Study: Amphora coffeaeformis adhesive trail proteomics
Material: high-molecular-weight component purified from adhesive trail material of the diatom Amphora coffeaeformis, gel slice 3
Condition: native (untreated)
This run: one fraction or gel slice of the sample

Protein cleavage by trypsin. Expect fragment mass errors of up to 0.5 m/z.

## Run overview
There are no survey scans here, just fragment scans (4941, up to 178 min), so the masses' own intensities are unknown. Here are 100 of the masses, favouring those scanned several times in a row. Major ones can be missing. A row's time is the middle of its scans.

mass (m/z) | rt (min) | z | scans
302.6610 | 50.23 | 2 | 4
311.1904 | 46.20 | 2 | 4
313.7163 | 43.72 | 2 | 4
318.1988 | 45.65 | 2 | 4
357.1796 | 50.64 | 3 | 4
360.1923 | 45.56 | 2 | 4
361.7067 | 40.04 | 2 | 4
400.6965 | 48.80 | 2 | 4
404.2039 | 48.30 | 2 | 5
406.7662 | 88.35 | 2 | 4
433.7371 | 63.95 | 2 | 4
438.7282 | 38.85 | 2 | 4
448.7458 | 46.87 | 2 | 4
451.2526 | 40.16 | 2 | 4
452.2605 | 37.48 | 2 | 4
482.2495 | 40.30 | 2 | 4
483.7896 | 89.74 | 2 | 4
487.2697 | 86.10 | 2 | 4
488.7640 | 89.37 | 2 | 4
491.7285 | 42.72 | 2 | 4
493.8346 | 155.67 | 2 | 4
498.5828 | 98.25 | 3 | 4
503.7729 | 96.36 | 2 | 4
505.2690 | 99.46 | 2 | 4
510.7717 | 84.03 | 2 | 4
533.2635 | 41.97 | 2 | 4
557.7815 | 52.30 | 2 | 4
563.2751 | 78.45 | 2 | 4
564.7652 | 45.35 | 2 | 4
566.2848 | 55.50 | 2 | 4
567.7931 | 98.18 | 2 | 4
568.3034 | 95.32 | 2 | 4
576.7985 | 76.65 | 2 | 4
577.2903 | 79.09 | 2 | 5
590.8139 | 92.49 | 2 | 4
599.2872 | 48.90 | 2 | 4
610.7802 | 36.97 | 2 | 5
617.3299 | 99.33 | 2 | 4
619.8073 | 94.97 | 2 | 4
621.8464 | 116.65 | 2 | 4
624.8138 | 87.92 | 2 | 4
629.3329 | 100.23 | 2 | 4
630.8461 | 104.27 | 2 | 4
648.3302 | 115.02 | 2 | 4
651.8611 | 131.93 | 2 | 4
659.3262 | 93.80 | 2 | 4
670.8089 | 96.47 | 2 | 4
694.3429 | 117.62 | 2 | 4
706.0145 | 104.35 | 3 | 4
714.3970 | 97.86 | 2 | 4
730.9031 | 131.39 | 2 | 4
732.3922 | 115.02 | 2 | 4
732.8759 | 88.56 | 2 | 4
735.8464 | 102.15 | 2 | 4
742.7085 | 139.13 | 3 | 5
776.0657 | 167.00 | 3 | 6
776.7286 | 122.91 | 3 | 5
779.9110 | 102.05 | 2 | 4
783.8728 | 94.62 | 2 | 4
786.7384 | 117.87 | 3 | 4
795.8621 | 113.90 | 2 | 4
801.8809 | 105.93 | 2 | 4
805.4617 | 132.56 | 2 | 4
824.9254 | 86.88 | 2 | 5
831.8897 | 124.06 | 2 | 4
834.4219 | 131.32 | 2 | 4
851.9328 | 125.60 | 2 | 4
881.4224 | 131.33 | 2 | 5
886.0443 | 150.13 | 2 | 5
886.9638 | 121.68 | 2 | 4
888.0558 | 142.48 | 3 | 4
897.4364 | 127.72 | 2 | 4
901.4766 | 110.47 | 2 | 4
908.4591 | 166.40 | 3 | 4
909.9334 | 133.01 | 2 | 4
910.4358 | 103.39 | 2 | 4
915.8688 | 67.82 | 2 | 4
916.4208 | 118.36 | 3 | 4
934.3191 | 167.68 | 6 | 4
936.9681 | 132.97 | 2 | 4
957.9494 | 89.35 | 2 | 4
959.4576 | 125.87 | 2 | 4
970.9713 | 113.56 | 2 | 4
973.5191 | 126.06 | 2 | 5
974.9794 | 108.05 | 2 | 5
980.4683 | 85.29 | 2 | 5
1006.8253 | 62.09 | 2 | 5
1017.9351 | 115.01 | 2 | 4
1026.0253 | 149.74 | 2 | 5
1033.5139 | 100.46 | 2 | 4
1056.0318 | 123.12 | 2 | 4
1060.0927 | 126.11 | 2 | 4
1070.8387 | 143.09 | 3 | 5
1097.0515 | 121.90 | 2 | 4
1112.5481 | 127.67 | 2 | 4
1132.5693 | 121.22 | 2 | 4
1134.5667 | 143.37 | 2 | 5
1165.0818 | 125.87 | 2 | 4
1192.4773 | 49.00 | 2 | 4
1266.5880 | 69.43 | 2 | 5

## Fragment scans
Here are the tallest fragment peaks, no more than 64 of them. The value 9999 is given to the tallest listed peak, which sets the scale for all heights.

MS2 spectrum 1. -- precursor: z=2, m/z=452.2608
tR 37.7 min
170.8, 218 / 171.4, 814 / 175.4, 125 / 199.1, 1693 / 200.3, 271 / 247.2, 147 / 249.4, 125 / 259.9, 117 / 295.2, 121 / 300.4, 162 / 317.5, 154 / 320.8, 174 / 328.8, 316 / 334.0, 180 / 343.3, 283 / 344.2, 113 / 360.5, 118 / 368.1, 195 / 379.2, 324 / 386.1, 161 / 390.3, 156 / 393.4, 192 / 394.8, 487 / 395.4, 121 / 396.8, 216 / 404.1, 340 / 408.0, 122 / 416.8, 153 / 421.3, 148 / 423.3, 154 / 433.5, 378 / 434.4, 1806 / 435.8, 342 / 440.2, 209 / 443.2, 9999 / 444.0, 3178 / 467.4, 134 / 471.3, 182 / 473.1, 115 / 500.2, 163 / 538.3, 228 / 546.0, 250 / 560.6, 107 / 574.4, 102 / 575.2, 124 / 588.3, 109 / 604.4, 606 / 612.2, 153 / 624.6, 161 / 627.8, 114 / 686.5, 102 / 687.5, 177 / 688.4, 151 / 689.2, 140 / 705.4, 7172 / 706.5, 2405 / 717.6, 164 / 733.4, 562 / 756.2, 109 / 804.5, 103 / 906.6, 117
Peak assignments:
| m/z | ion |
|---|---|
| 404.1 | y3 |
| 604.4 | y5 |
| 705.4 | y6 |
| 199.1 | b2 |
| 171.4 | a2 |
| 443.2 | p-H2O²⁺ |
| 706.5 | y6 isotope |
Candidates:
* VVTSIEQK, probability 95%
From: 14-3-3 domain-containing protein (ACOF00016_LOCUS3648, A0A7S3P1E6)

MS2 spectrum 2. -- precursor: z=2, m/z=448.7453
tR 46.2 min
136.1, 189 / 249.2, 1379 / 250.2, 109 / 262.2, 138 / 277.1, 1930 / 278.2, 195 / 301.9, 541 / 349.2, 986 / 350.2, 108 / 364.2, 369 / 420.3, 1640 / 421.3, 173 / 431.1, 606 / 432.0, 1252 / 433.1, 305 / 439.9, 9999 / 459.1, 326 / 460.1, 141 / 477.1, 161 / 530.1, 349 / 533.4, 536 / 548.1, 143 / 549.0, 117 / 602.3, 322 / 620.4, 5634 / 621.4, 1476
Peak assignments:
| m/z | ion |
|---|---|
| 262.2 | y2 |
| 349.2 | y3 |
| 420.3 | y4 |
| 533.4 | y5 |
| 620.4 | y6 |
| 277.1 | b2 |
| 364.2 | b3 |
| 602.3 | y6-H2O |
| 301.9 | y6-H2O²⁺ |
| 249.2 | a2 |
| 439.9 | p-H2O²⁺ |
| 136.1 | imm Y |
| 350.2 | y3 isotope |
| 421.3 | y4 isotope |
| 621.4 | y6 isotope |
Candidates:
* LYSIASSR, probability 99%
From: ferredoxin--NADP(+) reductase (ACOF00016_LOCUS286, A0A7S3KXA5)

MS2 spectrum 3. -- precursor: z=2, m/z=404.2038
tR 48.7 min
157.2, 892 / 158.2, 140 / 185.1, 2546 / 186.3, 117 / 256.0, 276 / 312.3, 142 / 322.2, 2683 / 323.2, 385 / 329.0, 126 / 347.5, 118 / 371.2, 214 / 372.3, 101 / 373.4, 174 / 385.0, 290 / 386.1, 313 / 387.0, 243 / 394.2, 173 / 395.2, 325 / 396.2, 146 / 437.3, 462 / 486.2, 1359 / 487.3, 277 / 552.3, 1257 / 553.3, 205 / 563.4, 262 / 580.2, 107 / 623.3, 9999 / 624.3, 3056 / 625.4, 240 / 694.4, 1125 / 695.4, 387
Peak assignments:
| m/z | ion |
|---|---|
| 322.2 | y2 |
| 437.3 | y3 |
| 552.3 | y4 |
| 623.3 | y5 |
| 694.4 | y6 |
| 185.1 | b2 |
| 371.2 | b4 |
| 486.2 | b5 |
| 157.2 | a2 or y1-H2O |
| 395.2 | p-H2O²⁺ |
| 487.3 | b5 isotope |
| 553.3 | y4 isotope |
| 624.3 | y5 isotope |
| 695.4 | y6 isotope |
Candidates:
* LAADDFR, probability 99%
From: Keratin, type I cytoskeletal 10 (KRT10, P13645, Homo sapiens) (or a close relative), a common contaminant

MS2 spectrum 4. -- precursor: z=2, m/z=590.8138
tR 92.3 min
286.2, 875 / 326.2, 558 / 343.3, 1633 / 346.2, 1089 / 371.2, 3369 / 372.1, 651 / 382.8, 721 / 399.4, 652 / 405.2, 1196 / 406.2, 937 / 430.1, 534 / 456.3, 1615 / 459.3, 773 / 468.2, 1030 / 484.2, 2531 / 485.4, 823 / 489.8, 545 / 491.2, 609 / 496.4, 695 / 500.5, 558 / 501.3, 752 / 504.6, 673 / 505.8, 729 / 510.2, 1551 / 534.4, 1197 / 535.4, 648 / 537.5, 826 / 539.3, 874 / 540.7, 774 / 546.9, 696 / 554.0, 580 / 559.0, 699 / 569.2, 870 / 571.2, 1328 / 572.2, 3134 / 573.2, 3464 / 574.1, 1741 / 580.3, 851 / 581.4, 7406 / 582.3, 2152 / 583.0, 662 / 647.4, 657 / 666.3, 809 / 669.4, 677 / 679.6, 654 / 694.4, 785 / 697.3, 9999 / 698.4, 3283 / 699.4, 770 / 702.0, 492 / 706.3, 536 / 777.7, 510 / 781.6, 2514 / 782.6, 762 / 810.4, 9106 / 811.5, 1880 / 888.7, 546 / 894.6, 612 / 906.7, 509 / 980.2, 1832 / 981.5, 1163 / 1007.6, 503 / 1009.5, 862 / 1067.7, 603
Peak assignments:
| m/z | ion |
|---|---|
| 405.2 | y3 |
| 697.3 | y5 |
| 810.4 | y6 |
| 371.2 | b4 |
| 484.2 | b5 |
| 647.4 | b6 |
| 343.3 | a4 |
| 456.3 | a5 |
| 534.4 | y4 or y9²⁺ |
| 581.4 | p-H2O²⁺ |
| 372.1 | b4 isotope |
| 485.4 | b5 isotope |
| 698.4 | y5 isotope |
| 811.5 | y6 isotope |
Candidates:
* ISGLIYEETR, probability 99%
From: Histone H4 (ACOF00016_LOCUS1376, A0A7S3KWS3)

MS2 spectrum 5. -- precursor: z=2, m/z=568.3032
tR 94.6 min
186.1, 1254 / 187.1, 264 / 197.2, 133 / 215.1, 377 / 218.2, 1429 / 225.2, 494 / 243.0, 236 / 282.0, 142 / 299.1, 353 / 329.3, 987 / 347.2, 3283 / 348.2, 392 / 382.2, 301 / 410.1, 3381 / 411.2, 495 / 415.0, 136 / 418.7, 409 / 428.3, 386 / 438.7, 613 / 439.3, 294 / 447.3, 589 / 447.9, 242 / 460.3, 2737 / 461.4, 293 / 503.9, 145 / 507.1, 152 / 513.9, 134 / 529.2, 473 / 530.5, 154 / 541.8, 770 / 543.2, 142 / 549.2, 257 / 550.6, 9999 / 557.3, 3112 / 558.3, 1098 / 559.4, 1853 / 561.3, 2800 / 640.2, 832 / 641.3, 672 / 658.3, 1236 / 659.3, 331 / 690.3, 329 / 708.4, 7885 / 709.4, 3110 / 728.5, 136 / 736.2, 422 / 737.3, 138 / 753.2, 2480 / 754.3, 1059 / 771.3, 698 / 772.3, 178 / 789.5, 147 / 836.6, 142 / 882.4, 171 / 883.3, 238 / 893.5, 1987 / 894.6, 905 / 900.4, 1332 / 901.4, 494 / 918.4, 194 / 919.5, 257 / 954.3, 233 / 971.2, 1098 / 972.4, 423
Peak assignments:
| m/z | ion |
|---|---|
| 218.2 | y2 |
| 347.2 | y3 |
| 460.3 | y4 |
| 561.3 | y5 |
| 708.4 | y6 |
| 418.7 | y7²⁺ |
| 893.5 | y8 |
| 447.3 | y8²⁺ |
| 428.3 | b4 |
| 329.3 | y3-H2O |
| 690.3 | y6-H2O |
| 225.2 | b2-H2O |
| 410.1 | b4-H2O |
| 557.3 | b5-H2O |
| 658.3 | b6-H2O |
| 900.4 | b8-H2O |
| 215.1 | a2 |
| 559.4 | p-H2O²⁺ |
| 461.4 | y4 isotope |
| 709.4 | y6 isotope |
| 894.6 | y8 isotope |
Candidates:
* ELGQFTIEAK, probability 99%
From: VWFD domain-containing protein (A0A516EZ61)

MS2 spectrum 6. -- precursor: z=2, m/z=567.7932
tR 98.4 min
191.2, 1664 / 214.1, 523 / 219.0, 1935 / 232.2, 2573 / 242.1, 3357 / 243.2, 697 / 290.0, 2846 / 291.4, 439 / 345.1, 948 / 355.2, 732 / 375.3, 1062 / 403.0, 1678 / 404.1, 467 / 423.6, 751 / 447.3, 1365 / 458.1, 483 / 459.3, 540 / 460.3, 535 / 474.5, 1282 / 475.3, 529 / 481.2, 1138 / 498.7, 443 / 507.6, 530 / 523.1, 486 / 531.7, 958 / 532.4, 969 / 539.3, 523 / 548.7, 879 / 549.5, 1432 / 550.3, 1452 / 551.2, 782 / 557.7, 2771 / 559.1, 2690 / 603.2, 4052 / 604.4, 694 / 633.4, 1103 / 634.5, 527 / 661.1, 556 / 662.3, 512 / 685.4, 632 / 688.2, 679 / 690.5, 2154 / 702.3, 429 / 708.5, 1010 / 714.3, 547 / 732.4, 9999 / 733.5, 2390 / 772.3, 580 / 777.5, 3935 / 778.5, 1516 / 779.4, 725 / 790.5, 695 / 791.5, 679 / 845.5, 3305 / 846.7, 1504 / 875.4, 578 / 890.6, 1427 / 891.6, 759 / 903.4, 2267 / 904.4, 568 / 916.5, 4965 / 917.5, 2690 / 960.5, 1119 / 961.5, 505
Peak assignments:
| m/z | ion |
|---|---|
| 232.2 | y2 |
| 345.1 | y3 |
| 474.5 | y4 |
| 603.2 | y5 |
| 732.4 | y6 |
| 845.5 | y7 |
| 916.5 | y8 |
| 219.0 | b2 |
| 290.0 | b3 |
| 403.0 | b4 |
| 790.5 | b7 |
| 903.4 | b8 |
| 960.5 | b9 |
| 214.1 | y2-H2O |
| 714.3 | y6-H2O |
| 772.3 | b7-H2O |
| 191.2 | a2 |
| 375.3 | a4 |
| 875.4 | a8 |
| 532.4 | b5 or y9²⁺ |
| 559.1 | p-H2O²⁺ |
| 404.1 | b4 isotope |
| 475.3 | y4 isotope |
| 604.4 | y5 isotope |
| 733.5 | y6 isotope |
| 846.7 | y7 isotope |
| 904.4 | b8 isotope |
| 917.5 | y8 isotope |
| 961.5 | b9 isotope |
Candidates:
* AFAIEEEIGR, probability 99%
From: Oxygen-evolving enhancer protein (ACOF00016_LOCUS10568, A0A7S3P902)

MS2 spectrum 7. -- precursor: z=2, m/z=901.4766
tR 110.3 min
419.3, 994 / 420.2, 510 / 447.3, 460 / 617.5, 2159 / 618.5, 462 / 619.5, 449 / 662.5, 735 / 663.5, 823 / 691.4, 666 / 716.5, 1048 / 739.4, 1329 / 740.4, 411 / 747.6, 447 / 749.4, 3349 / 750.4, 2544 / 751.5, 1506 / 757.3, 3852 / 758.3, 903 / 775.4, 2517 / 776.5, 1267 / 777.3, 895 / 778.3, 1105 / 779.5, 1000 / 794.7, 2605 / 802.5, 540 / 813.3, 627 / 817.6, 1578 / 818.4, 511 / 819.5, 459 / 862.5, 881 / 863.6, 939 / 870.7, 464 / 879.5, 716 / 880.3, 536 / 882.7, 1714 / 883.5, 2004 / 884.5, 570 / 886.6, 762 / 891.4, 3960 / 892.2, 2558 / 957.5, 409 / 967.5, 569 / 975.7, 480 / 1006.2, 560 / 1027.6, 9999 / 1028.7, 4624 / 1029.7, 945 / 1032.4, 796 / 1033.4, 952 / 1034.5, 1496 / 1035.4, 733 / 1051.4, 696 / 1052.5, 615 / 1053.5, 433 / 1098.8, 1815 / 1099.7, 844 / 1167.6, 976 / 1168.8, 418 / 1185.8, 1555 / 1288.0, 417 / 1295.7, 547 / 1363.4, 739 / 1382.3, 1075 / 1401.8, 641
Peak assignments:
| m/z | ion |
|---|---|
| 716.5 | y7 |
| 817.6 | y8 |
| 1027.6 | y10 |
| 1098.8 | y11 |
| 1185.8 | y12 |
| 1401.8 | y14 |
| 794.7 | y15²⁺ |
| 775.4 | b7 |
| 1295.7 | b12-H2O |
| 747.6 | a7 |
| 617.5 | y6 or b5 |
| 776.5 | b7 isotope |
| 1028.7 | y10 isotope |
| 1099.7 | y11 isotope |
Candidates:
* TIWDTSAPITVQGGSLR, probability 99%
From: Uncharacterized protein (ACOF00016_LOCUS8861, A0A7S3P7V3)

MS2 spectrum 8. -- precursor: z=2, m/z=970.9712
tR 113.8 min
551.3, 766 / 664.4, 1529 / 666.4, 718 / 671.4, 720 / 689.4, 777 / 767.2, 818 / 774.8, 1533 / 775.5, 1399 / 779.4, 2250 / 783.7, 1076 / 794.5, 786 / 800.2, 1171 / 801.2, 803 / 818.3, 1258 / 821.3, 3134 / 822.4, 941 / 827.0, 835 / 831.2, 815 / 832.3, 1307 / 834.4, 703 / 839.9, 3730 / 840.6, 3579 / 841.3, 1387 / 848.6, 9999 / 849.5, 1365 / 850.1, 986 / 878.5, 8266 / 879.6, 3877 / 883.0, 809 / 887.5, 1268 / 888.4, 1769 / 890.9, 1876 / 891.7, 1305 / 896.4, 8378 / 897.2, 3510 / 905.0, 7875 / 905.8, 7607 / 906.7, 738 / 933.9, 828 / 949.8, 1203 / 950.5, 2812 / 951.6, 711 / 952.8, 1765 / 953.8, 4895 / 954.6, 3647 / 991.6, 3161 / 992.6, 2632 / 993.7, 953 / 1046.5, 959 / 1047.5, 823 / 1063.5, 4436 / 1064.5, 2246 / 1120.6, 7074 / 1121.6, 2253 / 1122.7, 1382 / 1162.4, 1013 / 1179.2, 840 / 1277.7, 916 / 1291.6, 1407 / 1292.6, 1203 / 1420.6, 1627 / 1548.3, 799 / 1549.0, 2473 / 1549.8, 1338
Peak assignments:
| m/z | ion |
|---|---|
| 821.3 | y7 |
| 950.5 | y8 |
| 1063.5 | y9 |
| 1162.4 | y10 |
| 1277.7 | y11 |
| 551.3 | b5 |
| 664.4 | b6 |
| 779.4 | b7 |
| 878.5 | b8 |
| 991.6 | b9 |
| 1120.6 | b10 |
| 1291.6 | b12 |
| 1420.6 | b13 |
| 848.6 | b15²⁺ |
| 905.0 | b16²⁺ |
| 1046.5 | y9-NH3 |
| 822.4 | y7 isotope |
| 879.6 | b8 isotope |
| 951.6 | y8 isotope |
| 1064.5 | y9 isotope |
| 1121.6 | b10 isotope |
| 1292.6 | b12 isotope |
Candidates:
* LGEHNIDVLEGNEQFIN, probability 99%
From: Trypsin (P00761, Sus scrofa), a common contaminant

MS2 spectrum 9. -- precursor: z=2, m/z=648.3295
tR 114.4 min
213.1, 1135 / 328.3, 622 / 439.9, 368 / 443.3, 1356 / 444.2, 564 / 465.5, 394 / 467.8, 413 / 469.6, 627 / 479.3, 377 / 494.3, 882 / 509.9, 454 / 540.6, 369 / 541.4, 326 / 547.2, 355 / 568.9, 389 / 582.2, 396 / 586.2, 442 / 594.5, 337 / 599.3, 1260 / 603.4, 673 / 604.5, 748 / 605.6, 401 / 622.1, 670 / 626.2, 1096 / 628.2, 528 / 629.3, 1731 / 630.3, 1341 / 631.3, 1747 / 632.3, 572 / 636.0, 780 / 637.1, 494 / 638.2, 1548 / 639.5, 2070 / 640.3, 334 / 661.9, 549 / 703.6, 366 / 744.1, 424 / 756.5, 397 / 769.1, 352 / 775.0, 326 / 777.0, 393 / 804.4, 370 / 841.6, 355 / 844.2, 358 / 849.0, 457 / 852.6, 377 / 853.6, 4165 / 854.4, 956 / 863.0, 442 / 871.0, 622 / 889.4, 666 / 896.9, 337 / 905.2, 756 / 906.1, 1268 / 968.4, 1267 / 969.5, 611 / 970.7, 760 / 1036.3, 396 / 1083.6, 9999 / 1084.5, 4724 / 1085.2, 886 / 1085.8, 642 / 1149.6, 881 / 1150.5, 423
Peak assignments:
| m/z | ion |
|---|---|
| 494.3 | y4 |
| 756.5 | y6 |
| 853.6 | y7 |
| 968.4 | y8 |
| 1083.6 | y9 |
| 213.1 | b2 |
| 328.3 | b3 |
| 443.3 | b4 |
| 889.4 | b8 |
| 1149.6 | b10 |
| 639.5 | p-H2O²⁺ |
| 444.2 | b4 isotope |
| 854.4 | y7 isotope |
| 969.5 | y8 isotope |
| 1084.5 | y9 isotope |
| 1150.5 | b10 isotope |
Candidates:
* VLDDPDFSFIK, probability 99%
From: LOV domain-containing protein (ACOF00016_LOCUS4744, A0A7S3L1R1)

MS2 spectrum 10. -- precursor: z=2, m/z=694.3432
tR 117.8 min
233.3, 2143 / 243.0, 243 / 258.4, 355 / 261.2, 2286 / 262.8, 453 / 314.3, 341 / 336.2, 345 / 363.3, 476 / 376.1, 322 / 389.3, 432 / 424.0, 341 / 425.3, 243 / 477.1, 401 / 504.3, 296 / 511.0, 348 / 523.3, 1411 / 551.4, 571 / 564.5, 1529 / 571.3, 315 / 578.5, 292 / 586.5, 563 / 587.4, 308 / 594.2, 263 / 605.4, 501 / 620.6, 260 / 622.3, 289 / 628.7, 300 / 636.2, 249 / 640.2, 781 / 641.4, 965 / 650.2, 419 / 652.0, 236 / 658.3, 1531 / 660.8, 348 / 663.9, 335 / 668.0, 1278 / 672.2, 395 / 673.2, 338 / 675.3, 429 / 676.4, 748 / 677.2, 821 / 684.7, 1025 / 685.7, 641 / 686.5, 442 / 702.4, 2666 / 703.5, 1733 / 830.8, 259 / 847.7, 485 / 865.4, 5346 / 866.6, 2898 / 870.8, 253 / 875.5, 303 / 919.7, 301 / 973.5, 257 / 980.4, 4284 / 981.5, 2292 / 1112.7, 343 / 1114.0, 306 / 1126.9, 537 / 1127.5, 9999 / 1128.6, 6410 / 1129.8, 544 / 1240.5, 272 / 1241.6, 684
Peak assignments:
| m/z | ion |
|---|---|
| 389.3 | y3 |
| 504.3 | y4 |
| 605.4 | y5 |
| 702.4 | y6 |
| 865.4 | y7 |
| 980.4 | y8 |
| 1127.5 | y9 |
| 564.5 | y9²⁺ |
| 1240.5 | y10 |
| 261.2 | b2 |
| 523.3 | b4 |
| 1241.6 | b10 |
| 233.3 | a2 |
| 658.3 | a5 |
| 866.6 | y7 isotope |
| 981.5 | y8 isotope |
| 1128.6 | y9 isotope |
Candidates:
* FLFDYPTDLEK, probability 99%
From: VWFD domain-containing protein (A0A516EZ43)

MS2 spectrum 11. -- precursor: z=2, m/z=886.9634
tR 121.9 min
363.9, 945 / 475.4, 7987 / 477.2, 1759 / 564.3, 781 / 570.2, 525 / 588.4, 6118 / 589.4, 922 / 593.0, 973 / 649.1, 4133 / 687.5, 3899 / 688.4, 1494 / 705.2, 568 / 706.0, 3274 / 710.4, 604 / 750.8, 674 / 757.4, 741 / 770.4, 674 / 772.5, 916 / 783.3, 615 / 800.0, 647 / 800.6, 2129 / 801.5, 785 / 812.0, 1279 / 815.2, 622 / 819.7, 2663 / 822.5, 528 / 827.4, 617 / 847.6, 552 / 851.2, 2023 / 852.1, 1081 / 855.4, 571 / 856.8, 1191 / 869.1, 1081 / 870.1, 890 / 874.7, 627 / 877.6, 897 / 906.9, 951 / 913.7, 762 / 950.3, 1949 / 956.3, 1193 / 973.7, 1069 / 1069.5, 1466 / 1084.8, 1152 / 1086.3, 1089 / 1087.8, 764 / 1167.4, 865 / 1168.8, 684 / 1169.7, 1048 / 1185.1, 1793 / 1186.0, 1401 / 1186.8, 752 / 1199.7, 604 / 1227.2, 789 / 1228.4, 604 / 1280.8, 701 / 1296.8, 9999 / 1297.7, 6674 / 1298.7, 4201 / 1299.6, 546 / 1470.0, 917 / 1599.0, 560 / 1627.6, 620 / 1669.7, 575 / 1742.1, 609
Peak assignments:
| m/z | ion |
|---|---|
| 475.4 | y4 |
| 588.4 | y5 |
| 687.5 | y6 |
| 800.6 | y7 |
| 913.7 | y8 |
| 1084.8 | y10 |
| 1199.7 | y11 |
| 1296.8 | y12 |
| 649.1 | y12²⁺ |
| 477.2 | b4 |
| 973.7 | b9 |
| 1470.0 | b14 |
| 1599.0 | b15 |
| 1168.8 | b11-NH3 |
| 1280.8 | b12-H2O |
| 589.4 | y5 isotope |
| 688.4 | y6 isotope |
| 801.5 | y7 isotope |
| 1297.7 | y12 isotope |
Candidates:
* SFELPDGNIIVIGNER, probability 99%
From: Actin (ACOF00016_LOCUS7349, A0A6S8K541)

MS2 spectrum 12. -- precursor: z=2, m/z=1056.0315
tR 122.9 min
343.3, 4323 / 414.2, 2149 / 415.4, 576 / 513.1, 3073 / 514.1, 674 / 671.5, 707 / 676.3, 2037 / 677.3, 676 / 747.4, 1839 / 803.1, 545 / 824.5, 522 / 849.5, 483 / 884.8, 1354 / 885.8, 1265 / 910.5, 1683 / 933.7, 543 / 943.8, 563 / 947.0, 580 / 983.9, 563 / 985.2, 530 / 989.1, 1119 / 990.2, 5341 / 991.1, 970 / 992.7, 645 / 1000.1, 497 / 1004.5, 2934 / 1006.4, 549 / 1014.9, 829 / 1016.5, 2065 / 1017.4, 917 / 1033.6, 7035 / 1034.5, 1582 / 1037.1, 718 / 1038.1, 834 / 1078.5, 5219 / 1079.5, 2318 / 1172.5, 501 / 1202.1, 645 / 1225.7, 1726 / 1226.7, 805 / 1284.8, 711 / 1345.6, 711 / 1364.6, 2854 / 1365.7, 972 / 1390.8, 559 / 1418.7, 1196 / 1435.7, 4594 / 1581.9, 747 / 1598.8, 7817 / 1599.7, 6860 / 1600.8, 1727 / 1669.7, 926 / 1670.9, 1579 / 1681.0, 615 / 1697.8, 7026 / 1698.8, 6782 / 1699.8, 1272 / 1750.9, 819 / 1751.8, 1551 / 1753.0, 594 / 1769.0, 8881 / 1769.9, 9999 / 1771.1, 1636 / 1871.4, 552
Peak assignments:
| m/z | ion |
|---|---|
| 343.3 | y3 |
| 414.2 | y4 |
| 676.3 | y6 |
| 747.4 | y7 |
| 910.5 | y8 |
| 1598.8 | y14 |
| 1669.7 | y15 |
| 1364.6 | b12 |
| 1435.7 | b13 |
| 1697.8 | b15 |
| 1769.0 | b16 |
| 1418.7 | b13-NH3 |
| 1750.9 | b16-H2O |
| 1751.8 | b16-NH3 |
| 513.1 | y5 or b5 |
| 415.4 | y4 isotope |
| 677.3 | y6 isotope |
| 1365.7 | b12 isotope |
| 1599.7 | y14 isotope |
| 1698.8 | b15 isotope |
| 1769.9 | b16 isotope |
Candidates:
* ITNLAPMEFPSYAYVAPIN, probability 99%
From: Uncharacterized protein (ACOF00016_LOCUS17209, A0A7S3LIC3)

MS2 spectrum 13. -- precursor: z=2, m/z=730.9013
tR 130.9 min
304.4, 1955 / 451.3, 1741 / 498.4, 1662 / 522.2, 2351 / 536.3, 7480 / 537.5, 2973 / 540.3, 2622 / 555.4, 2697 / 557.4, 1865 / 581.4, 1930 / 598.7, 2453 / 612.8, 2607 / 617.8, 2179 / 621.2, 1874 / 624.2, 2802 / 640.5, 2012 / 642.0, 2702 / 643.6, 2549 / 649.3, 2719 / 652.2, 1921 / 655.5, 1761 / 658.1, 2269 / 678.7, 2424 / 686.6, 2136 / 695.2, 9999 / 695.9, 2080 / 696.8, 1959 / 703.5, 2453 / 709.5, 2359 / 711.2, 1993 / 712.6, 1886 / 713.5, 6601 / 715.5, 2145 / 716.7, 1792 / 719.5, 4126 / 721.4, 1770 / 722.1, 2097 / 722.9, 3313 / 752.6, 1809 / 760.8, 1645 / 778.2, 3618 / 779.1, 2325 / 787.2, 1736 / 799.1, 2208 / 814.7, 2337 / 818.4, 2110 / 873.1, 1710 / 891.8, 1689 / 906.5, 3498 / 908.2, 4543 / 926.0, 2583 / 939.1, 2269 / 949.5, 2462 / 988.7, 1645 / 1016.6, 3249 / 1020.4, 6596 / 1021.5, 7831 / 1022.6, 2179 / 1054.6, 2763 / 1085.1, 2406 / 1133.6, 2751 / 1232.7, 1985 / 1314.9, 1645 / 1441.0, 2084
Peak assignments:
| m/z | ion |
|---|---|
| 536.3 | y4 |
| 649.3 | y5 |
| 778.2 | y6 |
| 906.5 | y7 |
| 1020.4 | y8 |
| 1133.6 | y9 |
| 555.4 | b5 |
| 1054.6 | b9 |
| 722.1 | p-H2O²⁺ |
| 537.5 | y4 isotope |
| 779.1 | y6 isotope |
Candidates:
* VDLLNQEIEFLK, probability 99%
From: Keratin, type II cytoskeletal 2 epidermal (KRT2, P35908, Homo sapiens) (or a close relative), a common contaminant

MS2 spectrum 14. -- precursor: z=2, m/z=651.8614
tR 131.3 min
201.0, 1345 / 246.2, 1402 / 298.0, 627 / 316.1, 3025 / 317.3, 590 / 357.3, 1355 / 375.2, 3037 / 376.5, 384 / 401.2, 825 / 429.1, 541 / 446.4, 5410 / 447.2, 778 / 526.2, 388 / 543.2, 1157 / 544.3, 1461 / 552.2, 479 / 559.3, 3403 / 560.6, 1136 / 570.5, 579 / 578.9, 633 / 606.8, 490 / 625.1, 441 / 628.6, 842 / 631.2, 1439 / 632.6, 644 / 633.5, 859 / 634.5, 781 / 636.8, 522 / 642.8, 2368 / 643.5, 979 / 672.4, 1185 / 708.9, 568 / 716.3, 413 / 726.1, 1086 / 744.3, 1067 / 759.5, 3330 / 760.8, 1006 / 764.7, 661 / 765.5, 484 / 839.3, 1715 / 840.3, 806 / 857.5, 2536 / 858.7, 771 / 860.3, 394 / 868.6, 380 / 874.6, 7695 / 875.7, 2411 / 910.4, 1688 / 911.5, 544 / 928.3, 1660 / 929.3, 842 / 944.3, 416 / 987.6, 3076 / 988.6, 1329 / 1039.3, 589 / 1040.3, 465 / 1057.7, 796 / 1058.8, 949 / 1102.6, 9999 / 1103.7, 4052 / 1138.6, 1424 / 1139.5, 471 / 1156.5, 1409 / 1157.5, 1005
Peak assignments:
| m/z | ion |
|---|---|
| 246.2 | y2 |
| 375.2 | y3 |
| 446.4 | y4 |
| 559.3 | y5 |
| 672.4 | y6 |
| 759.5 | y7 |
| 874.6 | y8 |
| 987.6 | y9 |
| 1102.6 | y10 |
| 201.0 | b2 |
| 316.1 | b3 |
| 544.3 | b5 |
| 631.2 | b6 |
| 744.3 | b7 |
| 857.5 | b8 |
| 1156.5 | b11 |
| 526.2 | b5-H2O |
| 1138.6 | b11-H2O |
| 401.2 | a4 |
| 716.3 | a7 |
| 642.8 | p-H2O²⁺ |
| 447.2 | y4 isotope |
| 858.7 | b8 isotope |
| 875.7 | y8 isotope |
| 988.6 | y9 isotope |
| 1103.7 | y10 isotope |
| 1139.5 | b11-H2O isotope |
| 1157.5 | b11 isotope |
Candidates:
* SLDLDSIIAEVK, probability 99%
From: Keratin, type II cytoskeletal 1 (KRT1, P04264, Homo sapiens) (or a close relative), a common contaminant

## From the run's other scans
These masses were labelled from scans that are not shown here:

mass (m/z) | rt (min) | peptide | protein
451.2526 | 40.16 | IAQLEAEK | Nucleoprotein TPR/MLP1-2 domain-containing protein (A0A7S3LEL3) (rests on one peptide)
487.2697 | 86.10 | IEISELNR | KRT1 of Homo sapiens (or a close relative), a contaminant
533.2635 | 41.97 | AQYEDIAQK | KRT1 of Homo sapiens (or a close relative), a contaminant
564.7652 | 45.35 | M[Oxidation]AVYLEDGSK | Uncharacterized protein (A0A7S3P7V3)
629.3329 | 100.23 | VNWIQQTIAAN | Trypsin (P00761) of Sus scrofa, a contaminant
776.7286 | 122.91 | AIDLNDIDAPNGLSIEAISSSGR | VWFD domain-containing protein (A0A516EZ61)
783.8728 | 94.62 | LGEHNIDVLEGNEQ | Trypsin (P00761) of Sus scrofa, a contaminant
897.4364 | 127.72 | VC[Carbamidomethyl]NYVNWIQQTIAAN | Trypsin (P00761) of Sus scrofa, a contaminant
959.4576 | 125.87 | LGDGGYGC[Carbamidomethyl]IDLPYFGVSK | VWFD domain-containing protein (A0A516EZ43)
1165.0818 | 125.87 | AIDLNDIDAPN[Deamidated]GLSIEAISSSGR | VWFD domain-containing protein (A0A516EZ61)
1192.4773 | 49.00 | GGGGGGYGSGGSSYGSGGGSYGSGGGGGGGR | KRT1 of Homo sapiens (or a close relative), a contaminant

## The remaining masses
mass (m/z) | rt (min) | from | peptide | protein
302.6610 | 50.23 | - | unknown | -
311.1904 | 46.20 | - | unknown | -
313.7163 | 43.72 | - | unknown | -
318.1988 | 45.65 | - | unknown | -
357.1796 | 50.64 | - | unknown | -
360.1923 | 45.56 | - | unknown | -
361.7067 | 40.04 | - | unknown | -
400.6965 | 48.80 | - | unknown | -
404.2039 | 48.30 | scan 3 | LAADDFR | KRT10 of Homo sapiens (or a close relative), a contaminant
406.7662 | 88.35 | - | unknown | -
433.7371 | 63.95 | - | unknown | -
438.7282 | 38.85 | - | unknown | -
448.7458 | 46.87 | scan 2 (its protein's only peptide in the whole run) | LYSIASSR | ferredoxin--NADP(+) reductase (A0A7S3KXA5) (rests on one peptide)
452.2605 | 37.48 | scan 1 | VVTSIEQK | 14-3-3 domain-containing protein (A0A7S3P1E6)
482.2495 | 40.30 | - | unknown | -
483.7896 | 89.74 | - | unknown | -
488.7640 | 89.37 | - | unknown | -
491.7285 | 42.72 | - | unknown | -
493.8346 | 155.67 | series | likely a PEG-type polymer or detergent, one of a series with steps of C2H4O | -
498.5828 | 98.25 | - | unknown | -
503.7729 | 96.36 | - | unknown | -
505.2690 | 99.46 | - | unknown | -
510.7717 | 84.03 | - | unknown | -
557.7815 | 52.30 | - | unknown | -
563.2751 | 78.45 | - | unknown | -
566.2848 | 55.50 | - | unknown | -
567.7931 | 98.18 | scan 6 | AFAIEEEIGR | Oxygen-evolving enhancer protein (A0A7S3P902)
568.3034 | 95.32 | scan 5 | ELGQFTIEAK | VWFD domain-containing protein (A0A516EZ61)
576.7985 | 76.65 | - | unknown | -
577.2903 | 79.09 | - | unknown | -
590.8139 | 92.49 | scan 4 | ISGLIYEETR | Histone H4 (A0A7S3KWS3)
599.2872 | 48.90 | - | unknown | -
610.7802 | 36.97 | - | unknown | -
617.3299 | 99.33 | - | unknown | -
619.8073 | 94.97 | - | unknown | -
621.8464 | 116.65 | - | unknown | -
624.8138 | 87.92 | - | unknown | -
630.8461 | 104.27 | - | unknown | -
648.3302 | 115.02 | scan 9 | VLDDPDFSFIK | LOV domain-containing protein (A0A7S3L1R1)
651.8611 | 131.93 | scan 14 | SLDLDSIIAEVK | KRT1 of Homo sapiens (or a close relative), a contaminant
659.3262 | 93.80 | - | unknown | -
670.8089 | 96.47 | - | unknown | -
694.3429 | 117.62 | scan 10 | FLFDYPTDLEK | VWFD domain-containing protein (A0A516EZ43)
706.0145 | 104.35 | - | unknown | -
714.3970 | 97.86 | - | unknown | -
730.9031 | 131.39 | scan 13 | VDLLNQEIEFLK | KRT2 of Homo sapiens (or a close relative), a contaminant
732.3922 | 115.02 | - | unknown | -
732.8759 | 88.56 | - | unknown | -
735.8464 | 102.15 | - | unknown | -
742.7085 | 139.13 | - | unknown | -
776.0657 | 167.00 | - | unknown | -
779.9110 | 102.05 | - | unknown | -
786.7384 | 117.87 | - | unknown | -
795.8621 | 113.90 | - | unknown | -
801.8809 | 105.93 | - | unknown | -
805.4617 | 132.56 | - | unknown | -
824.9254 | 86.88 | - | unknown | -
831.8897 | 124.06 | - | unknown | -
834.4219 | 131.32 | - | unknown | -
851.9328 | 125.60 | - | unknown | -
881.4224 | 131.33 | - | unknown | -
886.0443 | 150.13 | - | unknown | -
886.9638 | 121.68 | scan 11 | SFELPDGNIIVIGNER | Actin (A0A6S8K541)
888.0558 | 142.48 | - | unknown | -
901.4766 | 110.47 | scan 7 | TIWDTSAPITVQGGSLR | Uncharacterized protein (A0A7S3P7V3)
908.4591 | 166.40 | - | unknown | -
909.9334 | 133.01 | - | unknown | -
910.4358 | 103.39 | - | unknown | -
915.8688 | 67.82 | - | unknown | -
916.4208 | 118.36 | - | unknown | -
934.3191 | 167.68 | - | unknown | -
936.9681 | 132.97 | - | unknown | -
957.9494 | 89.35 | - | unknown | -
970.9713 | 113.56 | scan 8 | LGEHNIDVLEGNEQFIN | Trypsin (P00761) of Sus scrofa, a contaminant
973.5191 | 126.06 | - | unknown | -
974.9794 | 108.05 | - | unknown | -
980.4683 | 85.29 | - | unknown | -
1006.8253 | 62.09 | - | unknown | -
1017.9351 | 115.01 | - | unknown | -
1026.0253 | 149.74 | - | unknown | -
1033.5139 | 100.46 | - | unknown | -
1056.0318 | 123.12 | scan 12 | ITNLAPMEFPSYAYVAPIN | Uncharacterized protein (A0A7S3LIC3)
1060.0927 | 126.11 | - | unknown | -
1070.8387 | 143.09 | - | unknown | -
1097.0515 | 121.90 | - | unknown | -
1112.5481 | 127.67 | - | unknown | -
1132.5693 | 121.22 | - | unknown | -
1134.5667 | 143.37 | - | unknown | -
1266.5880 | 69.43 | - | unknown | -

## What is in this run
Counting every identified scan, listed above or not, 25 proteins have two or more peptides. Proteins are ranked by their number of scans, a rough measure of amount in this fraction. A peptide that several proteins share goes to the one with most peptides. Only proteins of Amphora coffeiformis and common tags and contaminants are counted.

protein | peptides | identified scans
Trypsin (P00761, Sus scrofa), a common contaminant | 12 | 420
VWFD domain-containing protein (A0A516EZ61) | 18 | 131
VWFD domain-containing protein (A0A516EZ45) | 5 | 98
Keratin, type II cytoskeletal 1 (KRT1, P04264, Homo sapiens), a common contaminant | 15 | 73
Keratin, type I cytoskeletal 10 (KRT10, P13645, Homo sapiens), a common contaminant | 16 | 58
VWFD domain-containing protein (A0A516EZ43) | 7 | 46
Keratin, type II cytoskeletal 2 epidermal (KRT2, P35908, Homo sapiens), a common contaminant | 9 | 31
Albumin (ALB, P02769, Bos taurus), a common contaminant | 7 | 31
VWFD domain-containing protein (A0A516EZ46) | 5 | 28
Oxygen-evolving enhancer protein (ACOF00016_LOCUS10568, A0A7S3P902) | 4 | 21
Uncharacterized protein (ACOF00016_LOCUS8861, A0A7S3P7V3) | 4 | 18
Actin (ACOF00016_LOCUS7349, A0A6S8K541) | 6 | 16
Keratin, type I cytoskeletal 9 (KRT9, P35527, Homo sapiens), a common contaminant | 6 | 14
14-3-3 domain-containing protein (ACOF00016_LOCUS3648, A0A7S3P1E6) | 3 | 12
Heat shock protein 70 (ACOF00016_LOCUS4304, A0A7S3KZX9) | 4 | 11
ATP synthase subunit beta (ACOF00016_LOCUS10512, A0A7S3P4X2) | 4 | 11
Uncharacterized protein (ACOF00016_LOCUS17209, A0A7S3LIC3) | 3 | 11
Histone H4 (ACOF00016_LOCUS1376, A0A7S3KWS3) | 2 | 8
Ubiquitin-like domain-containing protein (ACOF00016_LOCUS4076, A0A7S3P4E7) | 3 | 7
Adenosylhomocysteinase (ACOF00016_LOCUS9162, A0A7S3L4Z1) | 2 | 6
Uncharacterized protein (ACOF00016_LOCUS5919, A0A7S3P6E4) | 2 | 6
LOV domain-containing protein (ACOF00016_LOCUS4744, A0A7S3L1R1) | 2 | 5
Ribosomal protein L30 ferredoxin-like fold domain-containing protein (ACOF00016_LOCUS10628, A0A7S3L888) | 2 | 5
Keratin, type I cytoskeletal 14 (KRT14, P02533, Homo sapiens), a common contaminant | 2 | 4
ATP synthase subunit beta (ACOF00016_LOCUS9423, A0A7S3L6J6) | 2 | 3